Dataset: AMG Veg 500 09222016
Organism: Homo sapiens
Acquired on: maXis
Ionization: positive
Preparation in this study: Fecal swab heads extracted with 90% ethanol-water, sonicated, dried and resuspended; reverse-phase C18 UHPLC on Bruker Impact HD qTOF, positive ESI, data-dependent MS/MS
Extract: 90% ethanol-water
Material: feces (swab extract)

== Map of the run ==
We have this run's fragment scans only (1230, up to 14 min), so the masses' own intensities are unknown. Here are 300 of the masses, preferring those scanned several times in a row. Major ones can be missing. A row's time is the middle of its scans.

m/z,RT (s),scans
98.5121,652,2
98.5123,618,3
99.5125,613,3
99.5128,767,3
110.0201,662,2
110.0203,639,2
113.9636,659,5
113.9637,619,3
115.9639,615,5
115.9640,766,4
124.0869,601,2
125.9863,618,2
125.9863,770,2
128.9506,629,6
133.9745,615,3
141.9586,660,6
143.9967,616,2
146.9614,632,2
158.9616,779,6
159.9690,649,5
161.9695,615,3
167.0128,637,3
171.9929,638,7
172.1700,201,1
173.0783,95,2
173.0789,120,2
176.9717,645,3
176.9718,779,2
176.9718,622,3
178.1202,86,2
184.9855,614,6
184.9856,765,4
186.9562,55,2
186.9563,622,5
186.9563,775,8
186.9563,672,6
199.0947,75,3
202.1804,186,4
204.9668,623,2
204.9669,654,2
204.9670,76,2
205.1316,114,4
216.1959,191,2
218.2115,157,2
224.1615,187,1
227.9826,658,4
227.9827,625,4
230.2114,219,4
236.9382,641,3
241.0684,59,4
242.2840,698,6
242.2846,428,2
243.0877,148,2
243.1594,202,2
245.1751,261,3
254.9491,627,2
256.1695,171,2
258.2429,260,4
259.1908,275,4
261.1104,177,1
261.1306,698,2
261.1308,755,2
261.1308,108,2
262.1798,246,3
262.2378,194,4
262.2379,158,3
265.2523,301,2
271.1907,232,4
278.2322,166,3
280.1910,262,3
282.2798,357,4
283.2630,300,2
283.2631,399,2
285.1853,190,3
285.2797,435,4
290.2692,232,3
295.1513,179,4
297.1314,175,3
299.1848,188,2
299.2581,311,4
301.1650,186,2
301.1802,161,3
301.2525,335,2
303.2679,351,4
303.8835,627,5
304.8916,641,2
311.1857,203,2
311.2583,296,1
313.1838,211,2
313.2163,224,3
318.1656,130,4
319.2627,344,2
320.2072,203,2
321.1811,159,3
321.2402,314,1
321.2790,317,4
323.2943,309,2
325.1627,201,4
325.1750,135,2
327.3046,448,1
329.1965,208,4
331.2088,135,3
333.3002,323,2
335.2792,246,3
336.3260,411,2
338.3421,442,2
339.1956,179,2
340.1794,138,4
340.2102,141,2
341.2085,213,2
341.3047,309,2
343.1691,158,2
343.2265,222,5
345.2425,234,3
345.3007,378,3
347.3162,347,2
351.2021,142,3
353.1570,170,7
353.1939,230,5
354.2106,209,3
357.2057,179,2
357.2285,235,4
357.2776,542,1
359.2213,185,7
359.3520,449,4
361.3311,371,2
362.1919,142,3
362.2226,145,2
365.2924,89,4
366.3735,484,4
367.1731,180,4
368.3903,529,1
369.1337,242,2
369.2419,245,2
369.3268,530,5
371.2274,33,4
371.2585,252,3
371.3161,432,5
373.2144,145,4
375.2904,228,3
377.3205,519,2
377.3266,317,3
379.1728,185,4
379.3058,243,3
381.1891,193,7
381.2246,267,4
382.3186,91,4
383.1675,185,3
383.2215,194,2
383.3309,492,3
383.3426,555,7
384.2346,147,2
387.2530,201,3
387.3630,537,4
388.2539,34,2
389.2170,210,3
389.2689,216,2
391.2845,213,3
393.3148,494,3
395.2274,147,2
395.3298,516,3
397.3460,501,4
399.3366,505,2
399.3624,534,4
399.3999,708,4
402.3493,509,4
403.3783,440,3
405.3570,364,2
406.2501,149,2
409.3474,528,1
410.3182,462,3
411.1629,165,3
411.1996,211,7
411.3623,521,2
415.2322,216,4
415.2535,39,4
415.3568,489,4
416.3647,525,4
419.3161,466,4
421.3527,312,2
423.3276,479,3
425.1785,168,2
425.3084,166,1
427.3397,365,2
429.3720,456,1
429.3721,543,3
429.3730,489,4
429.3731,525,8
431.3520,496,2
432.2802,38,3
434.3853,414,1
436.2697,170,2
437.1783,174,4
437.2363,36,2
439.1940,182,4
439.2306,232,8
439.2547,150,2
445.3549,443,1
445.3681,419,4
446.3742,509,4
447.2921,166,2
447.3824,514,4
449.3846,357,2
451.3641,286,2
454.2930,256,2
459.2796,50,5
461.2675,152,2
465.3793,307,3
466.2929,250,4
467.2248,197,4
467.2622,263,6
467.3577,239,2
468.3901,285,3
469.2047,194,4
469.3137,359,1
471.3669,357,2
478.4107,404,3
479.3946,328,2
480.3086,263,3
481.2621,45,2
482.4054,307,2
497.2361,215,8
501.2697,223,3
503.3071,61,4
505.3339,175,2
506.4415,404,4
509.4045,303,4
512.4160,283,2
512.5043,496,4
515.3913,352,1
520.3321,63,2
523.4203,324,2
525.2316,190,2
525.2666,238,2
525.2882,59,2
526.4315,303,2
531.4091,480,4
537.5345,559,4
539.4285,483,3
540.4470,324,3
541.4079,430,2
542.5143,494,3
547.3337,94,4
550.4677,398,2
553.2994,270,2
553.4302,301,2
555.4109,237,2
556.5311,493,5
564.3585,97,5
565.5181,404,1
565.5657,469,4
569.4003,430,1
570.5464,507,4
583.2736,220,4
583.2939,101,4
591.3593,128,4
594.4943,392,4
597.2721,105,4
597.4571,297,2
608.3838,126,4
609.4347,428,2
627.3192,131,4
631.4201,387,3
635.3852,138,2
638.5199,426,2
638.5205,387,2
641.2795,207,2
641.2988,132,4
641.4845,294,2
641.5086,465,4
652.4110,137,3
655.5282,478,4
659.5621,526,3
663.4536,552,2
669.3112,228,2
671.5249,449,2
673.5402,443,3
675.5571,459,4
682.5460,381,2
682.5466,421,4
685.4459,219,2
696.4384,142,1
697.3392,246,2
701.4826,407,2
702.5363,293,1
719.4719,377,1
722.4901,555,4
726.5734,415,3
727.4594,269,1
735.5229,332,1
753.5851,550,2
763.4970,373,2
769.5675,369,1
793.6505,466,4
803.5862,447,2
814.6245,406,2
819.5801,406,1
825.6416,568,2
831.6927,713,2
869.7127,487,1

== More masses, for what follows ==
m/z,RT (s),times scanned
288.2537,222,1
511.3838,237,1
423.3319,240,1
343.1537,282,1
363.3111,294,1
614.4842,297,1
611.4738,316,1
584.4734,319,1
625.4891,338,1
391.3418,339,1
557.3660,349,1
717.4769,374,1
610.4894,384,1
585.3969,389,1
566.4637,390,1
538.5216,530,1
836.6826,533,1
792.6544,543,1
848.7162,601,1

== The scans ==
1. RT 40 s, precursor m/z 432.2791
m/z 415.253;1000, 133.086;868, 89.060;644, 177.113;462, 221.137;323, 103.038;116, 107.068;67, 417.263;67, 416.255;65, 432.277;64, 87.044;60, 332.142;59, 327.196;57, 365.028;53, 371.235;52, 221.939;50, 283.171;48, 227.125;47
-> [M+NH4]+ of C18H38O10, probably Nonaethylene glycol, OCCOCCOCCOCCOCCOCCOCCOCCOCCO. (p = 0.83). Class: Organooxygen compounds.
Ranked candidates for C18H38O10 [M+NH4]+: Nonaethylene glycol, OCCOCCOCCOCCOCCOCCOCCOCCOCCO: 0.83 | none of these: 0.17
Peak assignments: m/z 87.044 C4H7O2+ | m/z 89.060 C4H9O2+ (*CCOCCO) | m/z 103.038 C4H7O3+ | m/z 133.086 C6H13O3+ (*CCOCCOCCO) | m/z 221.137 C10H21O5+ (*CCOCCOCCOCCOCCO) | m/z 415.253 C18H39O10+ loss of NH3 | m/z 432.277 C18H42NO10+ (precursor)

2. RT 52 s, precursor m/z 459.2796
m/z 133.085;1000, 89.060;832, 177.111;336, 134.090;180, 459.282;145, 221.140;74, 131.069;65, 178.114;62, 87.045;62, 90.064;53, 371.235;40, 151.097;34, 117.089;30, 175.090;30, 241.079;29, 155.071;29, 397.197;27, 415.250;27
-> Tentative: decaethylene glycol (C20H42O11, [M+H]+), OCCOCCOCCOCCOCCOCCOCCOCCOCCOCCO, or a close isomer. Class: Organic oxygen compounds / Organooxygen compounds.
Peak assignments: m/z 87.045 C4H7O2+ | m/z 89.060 C4H9O2+ | m/z 131.069 C6H11O3+ | m/z 133.085 C6H13O3+ | m/z 177.111 C8H17O4+ | m/z 459.282 C20H43O11+ (precursor)

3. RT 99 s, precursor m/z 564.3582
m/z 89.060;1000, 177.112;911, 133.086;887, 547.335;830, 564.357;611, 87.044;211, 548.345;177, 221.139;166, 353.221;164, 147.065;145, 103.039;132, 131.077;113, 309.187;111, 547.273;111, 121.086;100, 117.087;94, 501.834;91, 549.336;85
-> Best structure, with high confidence: dodecaethylene glycol, OCCOCCOCCOCCOCCOCCOCCOCCOCCOCCOCCOCCO (C24H50O13, [M+NH4]+). (p = 0.92). Class: Organooxygen compounds.
Ranked candidates for C24H50O13 [M+NH4]+: dodecaethylene glycol, OCCOCCOCCOCCOCCOCCOCCOCCOCCOCCOCCOCCO: 0.92 | none of these: 0.08
Peak assignments: m/z 87.044 C4H7O2+ | m/z 89.060 C4H9O2+ (*CCOCCO) | m/z 103.039 C4H7O3+ | m/z 121.086 C5H13O3+ (*COCCOCCO) | m/z 133.086 C6H13O3+ (*CCOCCOCCO) | m/z 147.065 C6H11O4+ | m/z 177.112 C8H17O4+ (*CCOCCOCCOCCO) | m/z 221.139 C10H21O5+ (*CCOCCOCCOCCOCCO) | m/z 309.187 C21H25O2+ | m/z 547.335 C24H51O13+ loss of NH3 | m/z 564.357 C24H54NO13+ (precursor)

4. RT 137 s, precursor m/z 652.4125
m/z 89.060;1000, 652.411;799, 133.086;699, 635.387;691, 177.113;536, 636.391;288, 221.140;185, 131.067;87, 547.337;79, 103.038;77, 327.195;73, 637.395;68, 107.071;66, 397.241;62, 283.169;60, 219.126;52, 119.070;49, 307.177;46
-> [M+NH4]+ of C28H58O15, probably HO-PEG14-OH, OCCOCCOCCOCCOCCOCCOCCOCCOCCOCCOCCOCCOCCOCCO. (p = 0.82). Class: Organooxygen compounds.
Ranked candidates for C28H58O15 [M+NH4]+: HO-PEG14-OH, OCCOCCOCCOCCOCCOCCOCCOCCOCCOCCOCCOCCOCCOCCO: 0.82 | none of these: 0.18
Peak assignments: m/z 89.060 C4H9O2+ (*CCOCCO) | m/z 103.038 C4H7O3+ | m/z 107.071 C4H11O3+ (*OCCOCCO) | m/z 119.070 C5H11O3+ (*COCCOCCO) | m/z 133.086 C6H13O3+ (*CCOCCOCCO) | m/z 177.113 C8H17O4+ (*CCOCCOCCOCCO) | m/z 221.140 C13H19NO2+• | m/z 283.169 C19H23O2+ | m/z 307.177 C14H27O7+ | m/z 327.195 C21H27O3+ | m/z 635.387 C28H59O15+ loss of NH3 | m/z 652.411 C28H62NO15+ (precursor)

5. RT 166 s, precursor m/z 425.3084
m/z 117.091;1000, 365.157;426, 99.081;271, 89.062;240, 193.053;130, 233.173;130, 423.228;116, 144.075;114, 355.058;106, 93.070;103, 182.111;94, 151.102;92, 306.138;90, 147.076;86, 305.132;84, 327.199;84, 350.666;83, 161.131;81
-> [M+H]+ of C21H44O8; best candidate, uncertain: PPG (7), CC(O)COC(C)COC(C)COC(C)COC(C)COC(C)COC(C)CO. This scan alone may not settle the call. (p = 0.51).
Ranked candidates for C21H44O8 [M+H]+: PPG (7), CC(O)COC(C)COC(C)COC(C)COC(C)COC(C)COC(C)CO: 0.51 | CC(O)COCC(C)OCC(C)OCC(C)OCC(C)OCC(C)OCC(C)O: 0.03 | none of these: 0.46
Peak assignments: m/z 93.070 C7H9+ | m/z 99.081 C6H11O+ | m/z 117.091 C6H13O2+

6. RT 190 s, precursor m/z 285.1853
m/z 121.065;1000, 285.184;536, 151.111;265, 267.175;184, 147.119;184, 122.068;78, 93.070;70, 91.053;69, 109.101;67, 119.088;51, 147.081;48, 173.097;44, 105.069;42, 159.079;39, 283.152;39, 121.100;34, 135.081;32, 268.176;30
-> [M+H]+ of C19H24O2, probably Androsta-1,4-Dien-3,17-Dione, CC12C=CC(=O)C=C1CCC1C2CCC2(C)C(=O)CCC12. (p = 0.74). Class: Steroids and steroid derivatives.
Ranked candidates for C19H24O2 [M+H]+: Androsta-1,4-Dien-3,17-Dione, CC12C=CC(=O)C=C1CCC1C2CCC2(C)C(=O)CCC12: 0.74 | CC12CCC3C(CCC4=CC(=O)C=CC43C)C1CC(=O)C2: 0.10 | none of these: 0.16
Peak assignments: m/z 93.070 C7H9+ | m/z 105.069 C8H9+ | m/z 109.101 C8H13+ | m/z 121.065 C8H9O+ | m/z 147.081 C10H11O+ | m/z 151.111 C10H15O+ | m/z 267.175 C19H23O+ loss of H2O | m/z 285.184 C19H25O2+ (precursor)

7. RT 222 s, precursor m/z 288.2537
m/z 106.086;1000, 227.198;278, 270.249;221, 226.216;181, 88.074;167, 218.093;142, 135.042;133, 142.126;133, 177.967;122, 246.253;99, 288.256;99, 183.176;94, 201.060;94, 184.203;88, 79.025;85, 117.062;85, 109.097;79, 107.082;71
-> Tentatively Lauryl diethanolamide, CCCCCCCCCCCC(=O)N(CCO)CCO or a related isomer (C16H33NO3, [M+H]+).

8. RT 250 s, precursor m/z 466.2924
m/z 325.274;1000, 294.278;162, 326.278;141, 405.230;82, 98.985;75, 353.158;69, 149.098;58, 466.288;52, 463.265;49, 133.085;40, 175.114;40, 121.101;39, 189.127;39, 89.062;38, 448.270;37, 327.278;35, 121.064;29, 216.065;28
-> Level 3: LPE 17:1 | C22H44NO7P | [M+H]+.
Peak assignments: m/z 98.985 H4O4P+ | m/z 294.278 C19H36NO+ | m/z 325.274 C20H37O3+ | m/z 466.288 C22H45NO7P+ (precursor)

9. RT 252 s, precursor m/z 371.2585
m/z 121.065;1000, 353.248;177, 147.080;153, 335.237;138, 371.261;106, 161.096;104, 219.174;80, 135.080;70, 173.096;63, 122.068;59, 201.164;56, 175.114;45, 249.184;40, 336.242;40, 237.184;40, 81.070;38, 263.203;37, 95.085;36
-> [M+H]+ of C24H34O3; best candidate, uncertain: 3-Oxochola-1,4-dien-24-oic Acid, CC(CCC(=O)O)C1CCC2C3CCC4=CC(=O)C=CC4(C)C3CCC12C. (p = 0.63). Class: Steroids and steroid derivatives.
Ranked candidates for C24H34O3 [M+H]+: 3-Oxochola-1,4-dien-24-oic Acid, CC(CCC(=O)O)C1CCC2C3CCC4=CC(=O)C=CC4(C)C3CCC12C: 0.63 | none of these: 0.37
Peak assignments: m/z 121.065 C8H9O+ | m/z 135.080 C9H11O+ | m/z 147.080 C10H11O+ | m/z 161.096 C11H13O+ | m/z 173.096 C12H13O+ | m/z 201.164 C15H21+ | m/z 219.174 C15H23O+ | m/z 237.184 C15H25O2+ | m/z 249.184 C16H25O2+ | m/z 335.237 C24H31O+ loss of 2 H2O | m/z 353.248 C24H33O2+ loss of H2O | m/z 371.261 C24H35O3+ (precursor)

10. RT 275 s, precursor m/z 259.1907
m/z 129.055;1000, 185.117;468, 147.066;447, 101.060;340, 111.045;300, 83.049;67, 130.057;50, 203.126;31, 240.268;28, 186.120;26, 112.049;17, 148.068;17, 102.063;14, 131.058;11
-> C14H26O4, seen as [M+H]+. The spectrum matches dibutyladipate, CCCCOC(=O)CCCCC(=O)OCCCC (MSI level 2). Class: Lipids and lipid-like molecules / Fatty Acyls.
Peak assignments: m/z 83.049 C5H7O+ | m/z 101.060 C5H9O2+ (*C(=O)OCCCC) | m/z 111.045 C6H7O2+ | m/z 129.055 C6H9O3+ | m/z 147.066 C6H11O4+ | m/z 185.117 C10H17O3+ (*C(=O)CCCCC(=O)OCCCC)

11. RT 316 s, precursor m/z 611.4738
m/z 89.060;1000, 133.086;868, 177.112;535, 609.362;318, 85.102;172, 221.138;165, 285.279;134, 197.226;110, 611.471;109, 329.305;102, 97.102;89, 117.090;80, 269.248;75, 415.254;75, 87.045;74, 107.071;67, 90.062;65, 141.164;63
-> Tentatively CCCCCCCCCCCCCCOCCOCCOCCOCCOCCOCCOCCOCCOCCO or a related isomer (C32H66O10, [M+H]+). (p = 0.51).
Ranked candidates for C32H66O10 [M+H]+: CCCCCCCCCCCCCCOCCOCCOCCOCCOCCOCCOCCOCCOCCO: 0.40 | none of these: 0.60
Peak assignments: m/z 85.102 C6H13+ | m/z 87.045 C4H7O2+ | m/z 89.060 C4H9O2+ | m/z 97.102 C7H13+ | m/z 107.071 C4H11O3+ | m/z 117.090 C6H13O2+ | m/z 133.086 C6H13O3+ | m/z 141.164 C10H21+ | m/z 177.112 C8H17O4+ | m/z 197.226 C14H29+ | m/z 221.138 C10H21O5+ | m/z 269.248 C17H33O2+ | m/z 285.279 C18H37O2+ | m/z 329.305 C20H41O3+ | m/z 415.254 C18H39O10+ | m/z 611.471 C32H67O10+ (precursor)

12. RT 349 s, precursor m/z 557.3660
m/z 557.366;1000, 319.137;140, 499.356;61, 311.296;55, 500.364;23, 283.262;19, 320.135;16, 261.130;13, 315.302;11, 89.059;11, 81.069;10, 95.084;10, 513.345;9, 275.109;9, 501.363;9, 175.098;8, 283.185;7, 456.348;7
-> Likely CCCCCCCCCCCCCCCC(=O)OCCOCCOCCOCCOCCOCC(=O)O or a close isomer (C28H54O9, [M+Na]+). (p = 0.71). Class: Carboxylic acids and derivatives.
Peak assignments: m/z 89.059 C4H9O2+ | m/z 261.130 C10H22NaO6+ | m/z 275.109 C10H20NaO7+ | m/z 283.262 C18H35O2+ | m/z 311.296 C20H39O2+ | m/z 319.137 C12H24NaO8+ | m/z 557.366 C28H54NaO9+ (precursor)

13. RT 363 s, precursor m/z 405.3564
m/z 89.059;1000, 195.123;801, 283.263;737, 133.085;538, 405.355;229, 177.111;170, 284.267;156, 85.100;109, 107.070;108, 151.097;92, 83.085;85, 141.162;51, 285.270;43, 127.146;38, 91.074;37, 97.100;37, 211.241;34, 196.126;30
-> Tentatively 2-[2-[2-(2-pentadecoxyethoxy)ethoxy]ethoxy]ethanol, CCCCCCCCCCCCCCCOCCOCCOCCOCCO or a related isomer (C23H48O5, [M+H]+). (p = 0.51). Class: Organooxygen compounds.
Ranked candidates for C23H48O5 [M+H]+: 2-[2-[2-(2-pentadecoxyethoxy)ethoxy]ethoxy]ethanol, CCCCCCCCCCCCCCCOCCOCCOCCOCCO: 0.44 | none of these: 0.56
Peak assignments: m/z 83.085 C6H11+ | m/z 107.070 C4H11O3+ | m/z 151.097 C6H15O4+ | m/z 195.123 C8H19O5+ | m/z 405.355 C23H49O5+ (precursor)

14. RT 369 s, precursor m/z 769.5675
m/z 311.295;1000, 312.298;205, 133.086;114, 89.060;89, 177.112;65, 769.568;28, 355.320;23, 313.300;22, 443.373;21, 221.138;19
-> Tentatively CCCCCCCCCCCCCCCCCC(=O)OCCOCCOCCOCCOCCOCCOCCOCCOCCOCCOCCO or a related isomer (C40H80O13, [M+H]+). (p = 0.67).
Peak assignments: m/z 89.060 C4H9O2+ | m/z 133.086 C6H13O3+ | m/z 177.112 C8H17O4+ | m/z 311.295 C20H39O2+ | m/z 769.568 C40H81O13+ (precursor)

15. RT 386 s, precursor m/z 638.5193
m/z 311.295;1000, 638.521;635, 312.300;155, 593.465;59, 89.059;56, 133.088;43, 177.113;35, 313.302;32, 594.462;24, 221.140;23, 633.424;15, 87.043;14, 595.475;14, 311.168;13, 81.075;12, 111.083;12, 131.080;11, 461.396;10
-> Likely CCCCCCCCCCCCCCCCCC(=O)OCCOCCOCCOCCOCCOCCOCCOCC or a close isomer (C34H68O9, [M+NH4]+). (p = 0.74).
Peak assignments: m/z 311.295 C20H39O2+ | m/z 593.465 C32H65O9+ loss of C2H7N | m/z 638.521 C34H72NO9+ (precursor)

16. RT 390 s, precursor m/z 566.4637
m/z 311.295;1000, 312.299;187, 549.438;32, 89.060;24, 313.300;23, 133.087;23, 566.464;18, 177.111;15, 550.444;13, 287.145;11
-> Likely CCCCCCCCCCCCCCCCCC(=O)OCCOCCOCCOCCOCCOCCO or a close isomer (C30H60O8, [M+NH4]+). (p = 0.72). Class: Fatty Acyls.
Peak assignments: m/z 311.295 C20H39O2+ | m/z 566.464 C30H64NO8+ (precursor)

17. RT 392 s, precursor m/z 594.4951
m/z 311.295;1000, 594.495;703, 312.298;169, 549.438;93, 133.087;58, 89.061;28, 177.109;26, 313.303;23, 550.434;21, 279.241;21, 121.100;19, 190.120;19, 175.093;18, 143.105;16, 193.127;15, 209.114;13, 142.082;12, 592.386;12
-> Tentatively CCCCCCCCCCCCCCCCCC(=O)OCCOCCOCCOCCOCCOCCOCC or a related isomer (C32H64O8, [M+NH4]+). (p = 0.62). Class: Fatty Acyls.
Peak assignments: m/z 311.295 C20H39O2+ | m/z 549.438 C30H61O8+ loss of C2H7N | m/z 594.495 C32H68NO8+ (precursor)

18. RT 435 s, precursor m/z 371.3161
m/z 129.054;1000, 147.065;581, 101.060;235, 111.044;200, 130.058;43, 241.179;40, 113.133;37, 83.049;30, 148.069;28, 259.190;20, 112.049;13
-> [M+H]+ of Di(2-ethylhexyl) adipate (C22H42O4); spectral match. CCCCC(CC)COC(=O)CCCCC(=O)OCC(CC)CCCC.
Peak assignments: m/z 101.060 C5H9O2+ | m/z 111.044 C6H7O2+ | m/z 129.054 C6H9O3+ | m/z 147.065 C6H11O4+ | m/z 241.179 C14H25O3+ (*C(=O)CCCCC(=O)OCC(CC)CCCC) | m/z 259.190 C14H27O4+ (*OC(=O)CCCCC(=O)OCC(CC)CCCC)

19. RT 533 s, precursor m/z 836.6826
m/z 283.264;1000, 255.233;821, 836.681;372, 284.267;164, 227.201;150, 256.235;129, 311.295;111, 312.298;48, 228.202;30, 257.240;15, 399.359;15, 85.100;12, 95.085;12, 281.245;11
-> Tentatively CCCCCCCCCCCCCCCCCC(=O)OCCOCCOCCOCCOCCOCCOCCOCCOC(=O)CCCCCCCCCCC or a related isomer (C46H90O11, [M+NH4]+). (p = 0.51).
Peak assignments: m/z 227.201 C14H27O2+ | m/z 255.233 C16H31O2+ | m/z 283.264 C18H35O2+ | m/z 311.295 C20H39O2+ | m/z 836.681 C46H94NO11+ (precursor)

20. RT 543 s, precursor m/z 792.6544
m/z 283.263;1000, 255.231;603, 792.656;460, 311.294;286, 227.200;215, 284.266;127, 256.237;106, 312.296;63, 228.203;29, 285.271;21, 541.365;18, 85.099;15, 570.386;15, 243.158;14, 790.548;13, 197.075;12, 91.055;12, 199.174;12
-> Tentatively CCCCCCCCCCCCCCCCCC(=O)OCCOCCOCCOCCOCCOCCOCCOC(=O)CCCCCCCCCCC or a related isomer (C44H86O10, [M+NH4]+). (p = 0.57). Class: Glycerolipids.
Peak assignments: m/z 227.200 C14H27O2+ | m/z 255.231 C16H31O2+ | m/z 283.263 C18H35O2+ | m/z 311.294 C20H39O2+ | m/z 792.656 C44H90NO10+ (precursor)

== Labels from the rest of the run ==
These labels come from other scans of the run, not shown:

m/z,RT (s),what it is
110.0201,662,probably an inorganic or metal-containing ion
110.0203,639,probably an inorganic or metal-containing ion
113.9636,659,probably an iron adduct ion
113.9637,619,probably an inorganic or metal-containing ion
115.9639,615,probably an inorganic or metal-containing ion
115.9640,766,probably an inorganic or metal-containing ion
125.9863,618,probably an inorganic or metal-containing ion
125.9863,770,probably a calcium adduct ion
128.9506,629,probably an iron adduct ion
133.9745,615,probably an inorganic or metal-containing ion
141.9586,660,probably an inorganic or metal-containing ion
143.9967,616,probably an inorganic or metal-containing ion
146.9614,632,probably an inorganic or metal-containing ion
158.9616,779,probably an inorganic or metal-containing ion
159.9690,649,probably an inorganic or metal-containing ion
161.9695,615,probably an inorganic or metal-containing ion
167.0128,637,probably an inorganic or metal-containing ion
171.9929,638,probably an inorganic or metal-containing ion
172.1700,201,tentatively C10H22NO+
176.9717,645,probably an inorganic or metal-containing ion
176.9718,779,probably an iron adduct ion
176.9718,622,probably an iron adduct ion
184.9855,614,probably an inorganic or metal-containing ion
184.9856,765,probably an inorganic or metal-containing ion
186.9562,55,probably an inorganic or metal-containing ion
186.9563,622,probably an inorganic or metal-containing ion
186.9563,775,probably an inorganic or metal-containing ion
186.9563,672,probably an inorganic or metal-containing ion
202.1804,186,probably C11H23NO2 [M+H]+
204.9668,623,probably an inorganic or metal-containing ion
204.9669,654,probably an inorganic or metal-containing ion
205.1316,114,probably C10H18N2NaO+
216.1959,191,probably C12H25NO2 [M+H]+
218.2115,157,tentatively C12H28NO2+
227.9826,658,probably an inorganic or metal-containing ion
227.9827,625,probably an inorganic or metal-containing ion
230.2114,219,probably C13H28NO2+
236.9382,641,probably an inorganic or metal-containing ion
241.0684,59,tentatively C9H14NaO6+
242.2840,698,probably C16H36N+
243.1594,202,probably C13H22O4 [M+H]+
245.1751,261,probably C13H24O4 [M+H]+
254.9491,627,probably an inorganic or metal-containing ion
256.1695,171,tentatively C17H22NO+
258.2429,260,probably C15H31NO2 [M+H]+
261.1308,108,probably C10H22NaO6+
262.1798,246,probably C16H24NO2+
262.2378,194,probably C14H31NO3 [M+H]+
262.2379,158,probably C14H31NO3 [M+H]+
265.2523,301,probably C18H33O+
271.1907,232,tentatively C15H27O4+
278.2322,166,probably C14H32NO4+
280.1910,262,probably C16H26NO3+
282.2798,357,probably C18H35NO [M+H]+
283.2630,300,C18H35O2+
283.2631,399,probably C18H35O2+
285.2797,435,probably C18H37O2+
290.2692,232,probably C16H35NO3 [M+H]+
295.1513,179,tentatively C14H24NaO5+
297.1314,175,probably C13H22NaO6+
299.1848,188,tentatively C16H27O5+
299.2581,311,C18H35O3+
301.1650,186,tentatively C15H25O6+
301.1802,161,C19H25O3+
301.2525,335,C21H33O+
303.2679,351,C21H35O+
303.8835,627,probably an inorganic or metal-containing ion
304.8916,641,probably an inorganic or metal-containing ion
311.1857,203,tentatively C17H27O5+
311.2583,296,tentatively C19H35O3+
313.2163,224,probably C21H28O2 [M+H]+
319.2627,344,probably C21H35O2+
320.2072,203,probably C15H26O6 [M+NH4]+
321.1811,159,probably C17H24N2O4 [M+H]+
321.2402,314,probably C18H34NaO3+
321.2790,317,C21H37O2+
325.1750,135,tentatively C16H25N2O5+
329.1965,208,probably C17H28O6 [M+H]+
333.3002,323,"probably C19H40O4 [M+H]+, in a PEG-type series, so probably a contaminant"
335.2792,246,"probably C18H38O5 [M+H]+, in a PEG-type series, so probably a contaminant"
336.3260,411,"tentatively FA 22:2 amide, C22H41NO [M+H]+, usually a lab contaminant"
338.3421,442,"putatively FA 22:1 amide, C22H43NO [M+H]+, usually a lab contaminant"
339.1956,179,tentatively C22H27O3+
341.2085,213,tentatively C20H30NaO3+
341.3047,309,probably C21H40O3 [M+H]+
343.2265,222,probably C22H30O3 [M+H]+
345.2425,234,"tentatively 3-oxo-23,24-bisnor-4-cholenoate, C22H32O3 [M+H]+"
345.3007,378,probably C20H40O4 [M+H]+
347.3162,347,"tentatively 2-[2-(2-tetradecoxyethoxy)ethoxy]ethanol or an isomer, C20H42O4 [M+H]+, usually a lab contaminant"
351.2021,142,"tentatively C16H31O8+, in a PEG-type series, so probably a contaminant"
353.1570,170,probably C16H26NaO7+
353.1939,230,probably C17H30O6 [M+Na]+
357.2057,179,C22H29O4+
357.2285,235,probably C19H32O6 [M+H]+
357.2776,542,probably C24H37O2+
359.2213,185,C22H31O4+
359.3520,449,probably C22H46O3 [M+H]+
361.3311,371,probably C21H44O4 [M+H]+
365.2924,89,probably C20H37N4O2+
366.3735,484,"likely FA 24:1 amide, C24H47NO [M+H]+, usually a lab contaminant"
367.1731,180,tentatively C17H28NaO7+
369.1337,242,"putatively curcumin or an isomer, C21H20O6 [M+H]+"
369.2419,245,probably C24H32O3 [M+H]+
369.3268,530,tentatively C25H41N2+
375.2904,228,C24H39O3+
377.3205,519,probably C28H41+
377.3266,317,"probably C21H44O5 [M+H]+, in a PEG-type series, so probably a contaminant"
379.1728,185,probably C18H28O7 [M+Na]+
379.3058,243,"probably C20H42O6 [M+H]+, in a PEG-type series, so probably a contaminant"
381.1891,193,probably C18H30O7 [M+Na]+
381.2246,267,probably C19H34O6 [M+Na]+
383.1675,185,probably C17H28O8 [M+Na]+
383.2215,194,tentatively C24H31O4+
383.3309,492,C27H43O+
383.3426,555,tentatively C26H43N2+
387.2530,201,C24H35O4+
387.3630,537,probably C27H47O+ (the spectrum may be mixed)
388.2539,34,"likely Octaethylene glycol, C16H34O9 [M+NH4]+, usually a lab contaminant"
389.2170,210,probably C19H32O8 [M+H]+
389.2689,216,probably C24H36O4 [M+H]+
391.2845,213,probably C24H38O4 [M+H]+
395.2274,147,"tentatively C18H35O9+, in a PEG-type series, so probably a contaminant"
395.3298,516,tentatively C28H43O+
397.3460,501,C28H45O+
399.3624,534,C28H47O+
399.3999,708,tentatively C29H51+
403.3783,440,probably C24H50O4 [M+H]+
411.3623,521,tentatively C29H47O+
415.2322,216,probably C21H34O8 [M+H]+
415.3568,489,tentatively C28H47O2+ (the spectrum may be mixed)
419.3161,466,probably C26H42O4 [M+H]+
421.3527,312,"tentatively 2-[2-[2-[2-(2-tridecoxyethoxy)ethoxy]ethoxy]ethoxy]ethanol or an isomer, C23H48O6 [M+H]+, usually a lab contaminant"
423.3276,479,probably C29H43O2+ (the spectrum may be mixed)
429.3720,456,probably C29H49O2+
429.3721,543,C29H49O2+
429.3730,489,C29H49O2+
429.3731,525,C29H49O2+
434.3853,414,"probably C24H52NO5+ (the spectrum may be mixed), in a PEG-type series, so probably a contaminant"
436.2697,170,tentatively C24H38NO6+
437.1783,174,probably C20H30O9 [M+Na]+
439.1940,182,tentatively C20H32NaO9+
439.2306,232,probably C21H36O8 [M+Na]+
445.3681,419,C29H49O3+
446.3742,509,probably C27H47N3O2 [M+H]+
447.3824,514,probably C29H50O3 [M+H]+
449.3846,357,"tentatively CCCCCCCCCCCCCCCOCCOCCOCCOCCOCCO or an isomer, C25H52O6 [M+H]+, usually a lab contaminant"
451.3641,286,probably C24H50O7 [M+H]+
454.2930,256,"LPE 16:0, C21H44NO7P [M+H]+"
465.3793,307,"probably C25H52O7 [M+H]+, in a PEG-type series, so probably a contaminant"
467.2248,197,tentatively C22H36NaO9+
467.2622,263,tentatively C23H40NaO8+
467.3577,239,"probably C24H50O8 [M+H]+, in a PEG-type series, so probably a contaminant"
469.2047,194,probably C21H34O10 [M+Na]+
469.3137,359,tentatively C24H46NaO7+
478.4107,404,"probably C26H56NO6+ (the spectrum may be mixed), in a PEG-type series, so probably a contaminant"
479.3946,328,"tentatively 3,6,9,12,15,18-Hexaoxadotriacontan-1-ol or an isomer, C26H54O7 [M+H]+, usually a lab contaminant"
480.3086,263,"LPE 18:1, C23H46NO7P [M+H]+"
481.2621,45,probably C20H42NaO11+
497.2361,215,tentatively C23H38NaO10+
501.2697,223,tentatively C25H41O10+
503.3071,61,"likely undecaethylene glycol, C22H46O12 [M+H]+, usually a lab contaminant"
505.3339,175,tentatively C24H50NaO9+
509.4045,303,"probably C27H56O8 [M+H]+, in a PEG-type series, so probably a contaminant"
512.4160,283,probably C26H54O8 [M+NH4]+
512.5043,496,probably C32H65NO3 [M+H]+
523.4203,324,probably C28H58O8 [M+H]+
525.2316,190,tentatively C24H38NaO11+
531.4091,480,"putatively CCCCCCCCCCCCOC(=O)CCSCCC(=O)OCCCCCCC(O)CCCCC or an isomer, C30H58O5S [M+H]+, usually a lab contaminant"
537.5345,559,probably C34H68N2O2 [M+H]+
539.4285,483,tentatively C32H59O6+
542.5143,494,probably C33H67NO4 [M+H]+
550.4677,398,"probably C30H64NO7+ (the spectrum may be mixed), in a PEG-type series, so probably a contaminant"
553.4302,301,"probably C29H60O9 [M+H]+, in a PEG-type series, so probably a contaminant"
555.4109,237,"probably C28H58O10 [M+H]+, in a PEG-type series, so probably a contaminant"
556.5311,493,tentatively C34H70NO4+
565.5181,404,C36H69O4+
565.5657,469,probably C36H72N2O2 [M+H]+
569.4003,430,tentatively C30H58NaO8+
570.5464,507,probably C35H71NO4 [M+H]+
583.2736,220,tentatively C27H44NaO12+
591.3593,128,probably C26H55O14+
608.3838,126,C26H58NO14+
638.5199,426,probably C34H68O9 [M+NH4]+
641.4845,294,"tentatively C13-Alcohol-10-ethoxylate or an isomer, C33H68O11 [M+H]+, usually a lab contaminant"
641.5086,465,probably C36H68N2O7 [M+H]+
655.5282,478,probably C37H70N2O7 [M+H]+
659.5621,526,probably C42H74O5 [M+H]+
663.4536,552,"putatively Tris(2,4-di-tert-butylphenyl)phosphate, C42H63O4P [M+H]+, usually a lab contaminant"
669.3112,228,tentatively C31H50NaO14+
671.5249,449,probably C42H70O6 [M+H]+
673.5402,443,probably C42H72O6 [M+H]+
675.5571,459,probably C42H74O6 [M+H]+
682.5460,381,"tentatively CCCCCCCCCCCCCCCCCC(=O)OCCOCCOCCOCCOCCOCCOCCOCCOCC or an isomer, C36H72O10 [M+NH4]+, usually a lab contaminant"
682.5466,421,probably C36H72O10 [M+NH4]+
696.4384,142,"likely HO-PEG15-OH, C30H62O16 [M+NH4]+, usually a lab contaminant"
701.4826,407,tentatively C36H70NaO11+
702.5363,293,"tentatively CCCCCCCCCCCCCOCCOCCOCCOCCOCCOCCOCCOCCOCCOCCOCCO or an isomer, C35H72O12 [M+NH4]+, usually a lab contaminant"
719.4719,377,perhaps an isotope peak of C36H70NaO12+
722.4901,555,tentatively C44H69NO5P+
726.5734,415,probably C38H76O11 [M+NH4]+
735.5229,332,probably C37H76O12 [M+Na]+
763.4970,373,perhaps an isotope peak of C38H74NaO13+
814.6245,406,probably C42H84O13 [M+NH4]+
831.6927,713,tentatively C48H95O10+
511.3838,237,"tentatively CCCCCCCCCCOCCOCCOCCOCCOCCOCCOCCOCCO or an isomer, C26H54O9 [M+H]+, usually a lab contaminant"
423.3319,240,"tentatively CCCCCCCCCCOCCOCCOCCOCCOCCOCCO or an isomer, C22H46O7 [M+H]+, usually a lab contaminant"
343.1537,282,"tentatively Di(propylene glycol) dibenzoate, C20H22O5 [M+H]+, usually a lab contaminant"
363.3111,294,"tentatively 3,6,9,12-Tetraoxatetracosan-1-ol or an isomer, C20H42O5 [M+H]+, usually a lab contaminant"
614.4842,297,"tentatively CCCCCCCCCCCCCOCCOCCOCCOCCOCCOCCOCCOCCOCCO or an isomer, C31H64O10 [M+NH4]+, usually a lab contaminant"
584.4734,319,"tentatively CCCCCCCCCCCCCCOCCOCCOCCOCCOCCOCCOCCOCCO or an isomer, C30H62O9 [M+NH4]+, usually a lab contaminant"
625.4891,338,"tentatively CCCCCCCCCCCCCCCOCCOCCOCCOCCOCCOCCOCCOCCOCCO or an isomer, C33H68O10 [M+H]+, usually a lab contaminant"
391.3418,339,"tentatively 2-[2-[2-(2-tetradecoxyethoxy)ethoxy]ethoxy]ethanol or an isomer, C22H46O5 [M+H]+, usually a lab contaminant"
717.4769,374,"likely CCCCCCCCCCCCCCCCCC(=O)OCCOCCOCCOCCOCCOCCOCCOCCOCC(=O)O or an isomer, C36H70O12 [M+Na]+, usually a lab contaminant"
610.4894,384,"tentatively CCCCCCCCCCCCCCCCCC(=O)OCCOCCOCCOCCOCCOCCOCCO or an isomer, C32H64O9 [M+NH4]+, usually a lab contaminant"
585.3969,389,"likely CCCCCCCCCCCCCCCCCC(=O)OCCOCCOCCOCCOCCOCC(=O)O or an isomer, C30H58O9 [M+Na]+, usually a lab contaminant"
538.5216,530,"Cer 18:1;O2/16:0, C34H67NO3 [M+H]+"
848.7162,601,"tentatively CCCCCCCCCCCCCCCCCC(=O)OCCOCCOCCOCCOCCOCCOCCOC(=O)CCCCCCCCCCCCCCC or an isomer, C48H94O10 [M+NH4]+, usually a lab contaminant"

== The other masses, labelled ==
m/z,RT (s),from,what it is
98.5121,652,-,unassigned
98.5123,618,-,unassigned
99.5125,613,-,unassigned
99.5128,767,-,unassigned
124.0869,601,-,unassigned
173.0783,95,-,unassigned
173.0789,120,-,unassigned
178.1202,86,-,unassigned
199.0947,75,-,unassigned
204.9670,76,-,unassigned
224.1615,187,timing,probably [M+Na]+ of the molecule that gives 202.1804 (C11H23NO2)
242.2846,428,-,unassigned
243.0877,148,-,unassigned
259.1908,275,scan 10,"putatively dibutyladipate, C14H26O4 [M+H]+, usually a lab contaminant"
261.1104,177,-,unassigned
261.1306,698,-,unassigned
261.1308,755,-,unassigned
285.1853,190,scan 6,"likely Androsta-1,4-Dien-3,17-Dione, C19H24O2 [M+H]+"
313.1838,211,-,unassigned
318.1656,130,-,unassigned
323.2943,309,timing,probably [M+H-H2O]+ of the molecule that gives 341.3047 (C21H40O3)
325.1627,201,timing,probably [M+Na]+ of the molecule that gives 320.2072 (C15H26O6)
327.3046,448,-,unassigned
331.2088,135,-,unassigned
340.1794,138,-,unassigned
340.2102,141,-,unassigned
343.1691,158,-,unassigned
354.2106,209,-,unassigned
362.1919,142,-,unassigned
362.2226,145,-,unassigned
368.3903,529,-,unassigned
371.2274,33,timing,"probably [M+H]+ of the molecule that gives 388.2539 (likely Octaethylene glycol), usually a lab contaminant"
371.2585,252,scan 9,"tentatively 3-Oxochola-1,4-dien-24-oic Acid, C24H34O3 [M+H]+"
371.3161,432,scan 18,"putatively Di(2-ethylhexyl) adipate, C22H42O4 [M+H]+, usually a lab contaminant"
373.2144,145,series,"likely a PEG-type polymer or detergent, in a series 44.026 Da apart in neutral mass"
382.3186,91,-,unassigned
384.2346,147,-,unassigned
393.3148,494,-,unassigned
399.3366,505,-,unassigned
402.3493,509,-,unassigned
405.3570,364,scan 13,"tentatively 2-[2-[2-(2-pentadecoxyethoxy)ethoxy]ethoxy]ethanol or an isomer, C23H48O5 [M+H]+, usually a lab contaminant"
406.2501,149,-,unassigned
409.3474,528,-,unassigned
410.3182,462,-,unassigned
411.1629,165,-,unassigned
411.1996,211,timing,probably [M+Na]+ of the molecule that gives 389.2170 (C19H32O8)
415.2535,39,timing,"probably [M+H]+ of the molecule that gives 432.2802 (likely Nonaethylene glycol), usually a lab contaminant"
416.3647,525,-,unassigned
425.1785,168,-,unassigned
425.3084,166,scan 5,"tentatively PPG (7), C21H44O8 [M+H]+, usually a lab contaminant"
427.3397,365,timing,"probably [M+Na]+ of the molecule that gives 405.3570 (C23H48O5), usually a lab contaminant"
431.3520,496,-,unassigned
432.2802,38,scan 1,"likely Nonaethylene glycol, C18H38O10 [M+NH4]+, usually a lab contaminant"
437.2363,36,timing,"probably [M+Na]+ of the molecule that gives 432.2802 (likely Nonaethylene glycol), usually a lab contaminant"
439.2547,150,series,"likely a PEG-type polymer or detergent, in a series 44.026 Da apart in neutral mass"
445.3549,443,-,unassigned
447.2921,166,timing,"probably [M+Na]+ of the molecule that gives 425.3084 (tentatively PPG (7)), usually a lab contaminant"
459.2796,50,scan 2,"tentatively decaethylene glycol or an isomer, C20H42O11 [M+H]+, usually a lab contaminant"
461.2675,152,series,"likely a PEG-type polymer or detergent, in a series 44.026 Da apart in neutral mass"
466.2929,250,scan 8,"LPE 17:1, C22H44NO7P [M+H]+"
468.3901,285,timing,probably [M+NH4]+ of the molecule that gives 451.3641 (C24H50O7)
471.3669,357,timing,"probably [M+Na]+ of the molecule that gives 449.3846 (tentatively CCCCCCCCCCCCCCCOCCOCCOCCOCCOCCO or an isomer), usually a lab contaminant"
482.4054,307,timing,"probably [M+NH4]+ of the molecule that gives 465.3793 (C25H52O7), in a PEG-type series, so probably a contaminant"
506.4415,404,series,"likely a PEG-type polymer or detergent, in a series 44.026 Da apart in neutral mass"
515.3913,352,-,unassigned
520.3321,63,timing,"probably [M+NH4]+ of the molecule that gives 503.3071 (likely undecaethylene glycol), usually a lab contaminant"
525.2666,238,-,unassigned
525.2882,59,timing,"probably [M+Na]+ of the molecule that gives 503.3071 (likely undecaethylene glycol), usually a lab contaminant"
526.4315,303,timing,"probably [M+NH4]+ of the molecule that gives 509.4045 (C27H56O8), in a PEG-type series, so probably a contaminant"
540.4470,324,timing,probably [M+NH4]+ of the molecule that gives 523.4203 (C28H58O8)
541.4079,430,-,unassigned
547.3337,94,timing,"probably [M+H]+ of the molecule that gives 564.3585 (dodecaethylene glycol), usually a lab contaminant"
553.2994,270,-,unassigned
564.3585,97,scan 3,"dodecaethylene glycol, C24H50O13 [M+NH4]+, usually a lab contaminant"
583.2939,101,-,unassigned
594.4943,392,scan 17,"tentatively CCCCCCCCCCCCCCCCCC(=O)OCCOCCOCCOCCOCCOCCOCC or an isomer, C32H64O8 [M+NH4]+, usually a lab contaminant"
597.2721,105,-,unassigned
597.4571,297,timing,"probably [M+H]+ of the molecule that gives 614.4842 (tentatively CCCCCCCCCCCCCOCCOCCOCCOCCOCCOCCOCCOCCOCCO or an isomer), usually a lab contaminant"
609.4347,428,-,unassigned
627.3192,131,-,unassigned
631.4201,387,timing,"probably [M+K]+ of the molecule that gives 610.4894 (tentatively CCCCCCCCCCCCCCCCCC(=O)OCCOCCOCCOCCOCCOCCOCCO or an isomer), usually a lab contaminant"
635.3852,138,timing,"probably [M+H]+ of the molecule that gives 652.4110 (likely HO-PEG14-OH), usually a lab contaminant"
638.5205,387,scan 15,"likely CCCCCCCCCCCCCCCCCC(=O)OCCOCCOCCOCCOCCOCCOCCOCC or an isomer, C34H68O9 [M+NH4]+, usually a lab contaminant"
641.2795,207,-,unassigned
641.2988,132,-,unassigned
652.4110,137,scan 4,"likely HO-PEG14-OH, C28H58O15 [M+NH4]+, usually a lab contaminant"
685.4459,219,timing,probably [2M+H]+ of the molecule that gives 343.2265 (C22H30O3)
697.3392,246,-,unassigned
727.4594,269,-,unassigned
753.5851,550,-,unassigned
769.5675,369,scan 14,"tentatively CCCCCCCCCCCCCCCCCC(=O)OCCOCCOCCOCCOCCOCCOCCOCCOCCOCCOCCO or an isomer, C40H80O13 [M+H]+, usually a lab contaminant"
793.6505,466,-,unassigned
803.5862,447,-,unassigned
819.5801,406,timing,probably [M+Na]+ of the molecule that gives 814.6245 (C42H84O13)
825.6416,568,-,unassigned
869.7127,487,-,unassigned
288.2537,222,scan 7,"tentatively Lauryl diethanolamide or an isomer, C16H33NO3 [M+H]+, usually a lab contaminant"
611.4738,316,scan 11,"tentatively CCCCCCCCCCCCCCOCCOCCOCCOCCOCCOCCOCCOCCOCCO or an isomer, C32H66O10 [M+H]+, usually a lab contaminant"
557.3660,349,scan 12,"likely CCCCCCCCCCCCCCCC(=O)OCCOCCOCCOCCOCCOCC(=O)O or an isomer, C28H54O9 [M+Na]+, usually a lab contaminant"
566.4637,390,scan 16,"likely CCCCCCCCCCCCCCCCCC(=O)OCCOCCOCCOCCOCCOCCO or an isomer, C30H60O8 [M+NH4]+, usually a lab contaminant"
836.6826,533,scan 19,"tentatively CCCCCCCCCCCCCCCCCC(=O)OCCOCCOCCOCCOCCOCCOCCOCCOC(=O)CCCCCCCCCCC or an isomer, C46H90O11 [M+NH4]+, usually a lab contaminant"
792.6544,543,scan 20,"tentatively CCCCCCCCCCCCCCCCCC(=O)OCCOCCOCCOCCOCCOCCOCCOC(=O)CCCCCCCCCCC or an isomer, C44H86O10 [M+NH4]+, usually a lab contaminant"

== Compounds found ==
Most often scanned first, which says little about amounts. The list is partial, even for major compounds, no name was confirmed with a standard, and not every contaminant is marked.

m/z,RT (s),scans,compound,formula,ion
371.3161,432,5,"putatively Di(2-ethylhexyl) adipate, usually a lab contaminant",C22H42O4,[M+H]+
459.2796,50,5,"tentatively decaethylene glycol or an isomer, usually a lab contaminant",C20H42O11,[M+H]+
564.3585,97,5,"dodecaethylene glycol, usually a lab contaminant",C24H50O13,[M+NH4]+
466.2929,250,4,LPE 17:1,C22H44NO7P,[M+H]+
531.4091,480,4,"putatively CCCCCCCCCCCCOC(=O)CCSCCC(=O)OCCCCCCC(O)CCCCC or an isomer, usually a lab contaminant",C30H58O5S,[M+H]+
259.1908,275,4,"putatively dibutyladipate, usually a lab contaminant",C14H26O4,[M+H]+
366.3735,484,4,"likely FA 24:1 amide, usually a lab contaminant",C24H47NO,[M+H]+
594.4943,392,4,"tentatively CCCCCCCCCCCCCCCCCC(=O)OCCOCCOCCOCCOCCOCCOCC or an isomer, usually a lab contaminant",C32H64O8,[M+NH4]+
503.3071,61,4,"likely undecaethylene glycol, usually a lab contaminant",C22H46O12,[M+H]+
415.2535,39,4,"likely Nonaethylene glycol, usually a lab contaminant",C18H38O10,probably [M+H]+
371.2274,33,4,"likely Octaethylene glycol, usually a lab contaminant",C16H34O9,probably [M+H]+
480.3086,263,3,LPE 18:1,C23H46NO7P,[M+H]+
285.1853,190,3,"likely Androsta-1,4-Dien-3,17-Dione",C19H24O2,[M+H]+
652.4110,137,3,"likely HO-PEG14-OH, usually a lab contaminant",C28H58O15,[M+NH4]+
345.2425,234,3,"tentatively 3-oxo-23,24-bisnor-4-cholenoate",C22H32O3,[M+H]+
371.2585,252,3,"tentatively 3-Oxochola-1,4-dien-24-oic Acid",C24H34O3,[M+H]+
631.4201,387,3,"tentatively CCCCCCCCCCCCCCCCCC(=O)OCCOCCOCCOCCOCCOCCOCCO or an isomer, usually a lab contaminant",C32H64O9,probably [M+K]+
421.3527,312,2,"tentatively 2-[2-[2-[2-(2-tridecoxyethoxy)ethoxy]ethoxy]ethoxy]ethanol or an isomer, usually a lab contaminant",C23H48O6,[M+H]+
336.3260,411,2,"tentatively FA 22:2 amide, usually a lab contaminant",C22H41NO,[M+H]+
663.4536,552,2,"putatively Tris(2,4-di-tert-butylphenyl)phosphate, usually a lab contaminant",C42H63O4P,[M+H]+
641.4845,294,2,"tentatively C13-Alcohol-10-ethoxylate or an isomer, usually a lab contaminant",C33H68O11,[M+H]+
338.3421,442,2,"putatively FA 22:1 amide, usually a lab contaminant",C22H43NO,[M+H]+
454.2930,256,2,LPE 16:0,C21H44NO7P,[M+H]+
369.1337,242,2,putatively curcumin or an isomer,C21H20O6,[M+H]+
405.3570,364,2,"tentatively 2-[2-[2-(2-pentadecoxyethoxy)ethoxy]ethoxy]ethanol or an isomer, usually a lab contaminant",C23H48O5,[M+H]+
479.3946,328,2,"tentatively 3,6,9,12,15,18-Hexaoxadotriacontan-1-ol or an isomer, usually a lab contaminant",C26H54O7,[M+H]+
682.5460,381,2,"tentatively CCCCCCCCCCCCCCCCCC(=O)OCCOCCOCCOCCOCCOCCOCCOCCOCC or an isomer, usually a lab contaminant",C36H72O10,[M+NH4]+
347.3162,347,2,"tentatively 2-[2-(2-tetradecoxyethoxy)ethoxy]ethanol or an isomer, usually a lab contaminant",C20H42O4,[M+H]+
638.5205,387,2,"likely CCCCCCCCCCCCCCCCCC(=O)OCCOCCOCCOCCOCCOCCOCCOCC or an isomer, usually a lab contaminant",C34H68O9,[M+NH4]+
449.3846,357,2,"tentatively CCCCCCCCCCCCCCCOCCOCCOCCOCCOCCO or an isomer, usually a lab contaminant",C25H52O6,[M+H]+
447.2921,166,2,"tentatively PPG (7), usually a lab contaminant",C21H44O8,probably [M+Na]+
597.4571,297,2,"tentatively CCCCCCCCCCCCCOCCOCCOCCOCCOCCOCCOCCOCCOCCO or an isomer, usually a lab contaminant",C31H64O10,probably [M+H]+
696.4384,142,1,"likely HO-PEG15-OH, usually a lab contaminant",C30H62O16,[M+NH4]+
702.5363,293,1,"tentatively CCCCCCCCCCCCCOCCOCCOCCOCCOCCOCCOCCOCCOCCOCCOCCO or an isomer, usually a lab contaminant",C35H72O12,[M+NH4]+
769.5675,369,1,"tentatively CCCCCCCCCCCCCCCCCC(=O)OCCOCCOCCOCCOCCOCCOCCOCCOCCOCCOCCO or an isomer, usually a lab contaminant",C40H80O13,[M+H]+
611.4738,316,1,"tentatively CCCCCCCCCCCCCCOCCOCCOCCOCCOCCOCCOCCOCCOCCO or an isomer, usually a lab contaminant",C32H66O10,[M+H]+
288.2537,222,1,"tentatively Lauryl diethanolamide or an isomer, usually a lab contaminant",C16H33NO3,[M+H]+
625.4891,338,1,"tentatively CCCCCCCCCCCCCCCOCCOCCOCCOCCOCCOCCOCCOCCOCCO or an isomer, usually a lab contaminant",C33H68O10,[M+H]+
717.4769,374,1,"likely CCCCCCCCCCCCCCCCCC(=O)OCCOCCOCCOCCOCCOCCOCCOCCOCC(=O)O or an isomer, usually a lab contaminant",C36H70O12,[M+Na]+
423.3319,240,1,"tentatively CCCCCCCCCCOCCOCCOCCOCCOCCOCCO or an isomer, usually a lab contaminant",C22H46O7,[M+H]+
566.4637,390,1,"likely CCCCCCCCCCCCCCCCCC(=O)OCCOCCOCCOCCOCCOCCO or an isomer, usually a lab contaminant",C30H60O8,[M+NH4]+
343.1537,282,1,"tentatively Di(propylene glycol) dibenzoate, usually a lab contaminant",C20H22O5,[M+H]+
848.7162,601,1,"tentatively CCCCCCCCCCCCCCCCCC(=O)OCCOCCOCCOCCOCCOCCOCCOC(=O)CCCCCCCCCCCCCCC or an isomer, usually a lab contaminant",C48H94O10,[M+NH4]+
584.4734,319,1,"tentatively CCCCCCCCCCCCCCOCCOCCOCCOCCOCCOCCOCCOCCO or an isomer, usually a lab contaminant",C30H62O9,[M+NH4]+
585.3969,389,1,"likely CCCCCCCCCCCCCCCCCC(=O)OCCOCCOCCOCCOCCOCC(=O)O or an isomer, usually a lab contaminant",C30H58O9,[M+Na]+
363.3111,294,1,"tentatively 3,6,9,12-Tetraoxatetracosan-1-ol or an isomer, usually a lab contaminant",C20H42O5,[M+H]+
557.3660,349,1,"likely CCCCCCCCCCCCCCCC(=O)OCCOCCOCCOCCOCCOCC(=O)O or an isomer, usually a lab contaminant",C28H54O9,[M+Na]+
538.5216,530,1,Cer 18:1;O2/16:0,C34H67NO3,[M+H]+
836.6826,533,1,"tentatively CCCCCCCCCCCCCCCCCC(=O)OCCOCCOCCOCCOCCOCCOCCOCCOC(=O)CCCCCCCCCCC or an isomer, usually a lab contaminant",C46H90O11,[M+NH4]+
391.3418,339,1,"tentatively 2-[2-[2-(2-tetradecoxyethoxy)ethoxy]ethoxy]ethanol or an isomer, usually a lab contaminant",C22H46O5,[M+H]+
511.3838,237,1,"tentatively CCCCCCCCCCOCCOCCOCCOCCOCCOCCOCCOCCO or an isomer, usually a lab contaminant",C26H54O9,[M+H]+
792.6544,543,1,"tentatively CCCCCCCCCCCCCCCCCC(=O)OCCOCCOCCOCCOCCOCCOCCOC(=O)CCCCCCCCCCC or an isomer, usually a lab contaminant",C44H86O10,[M+NH4]+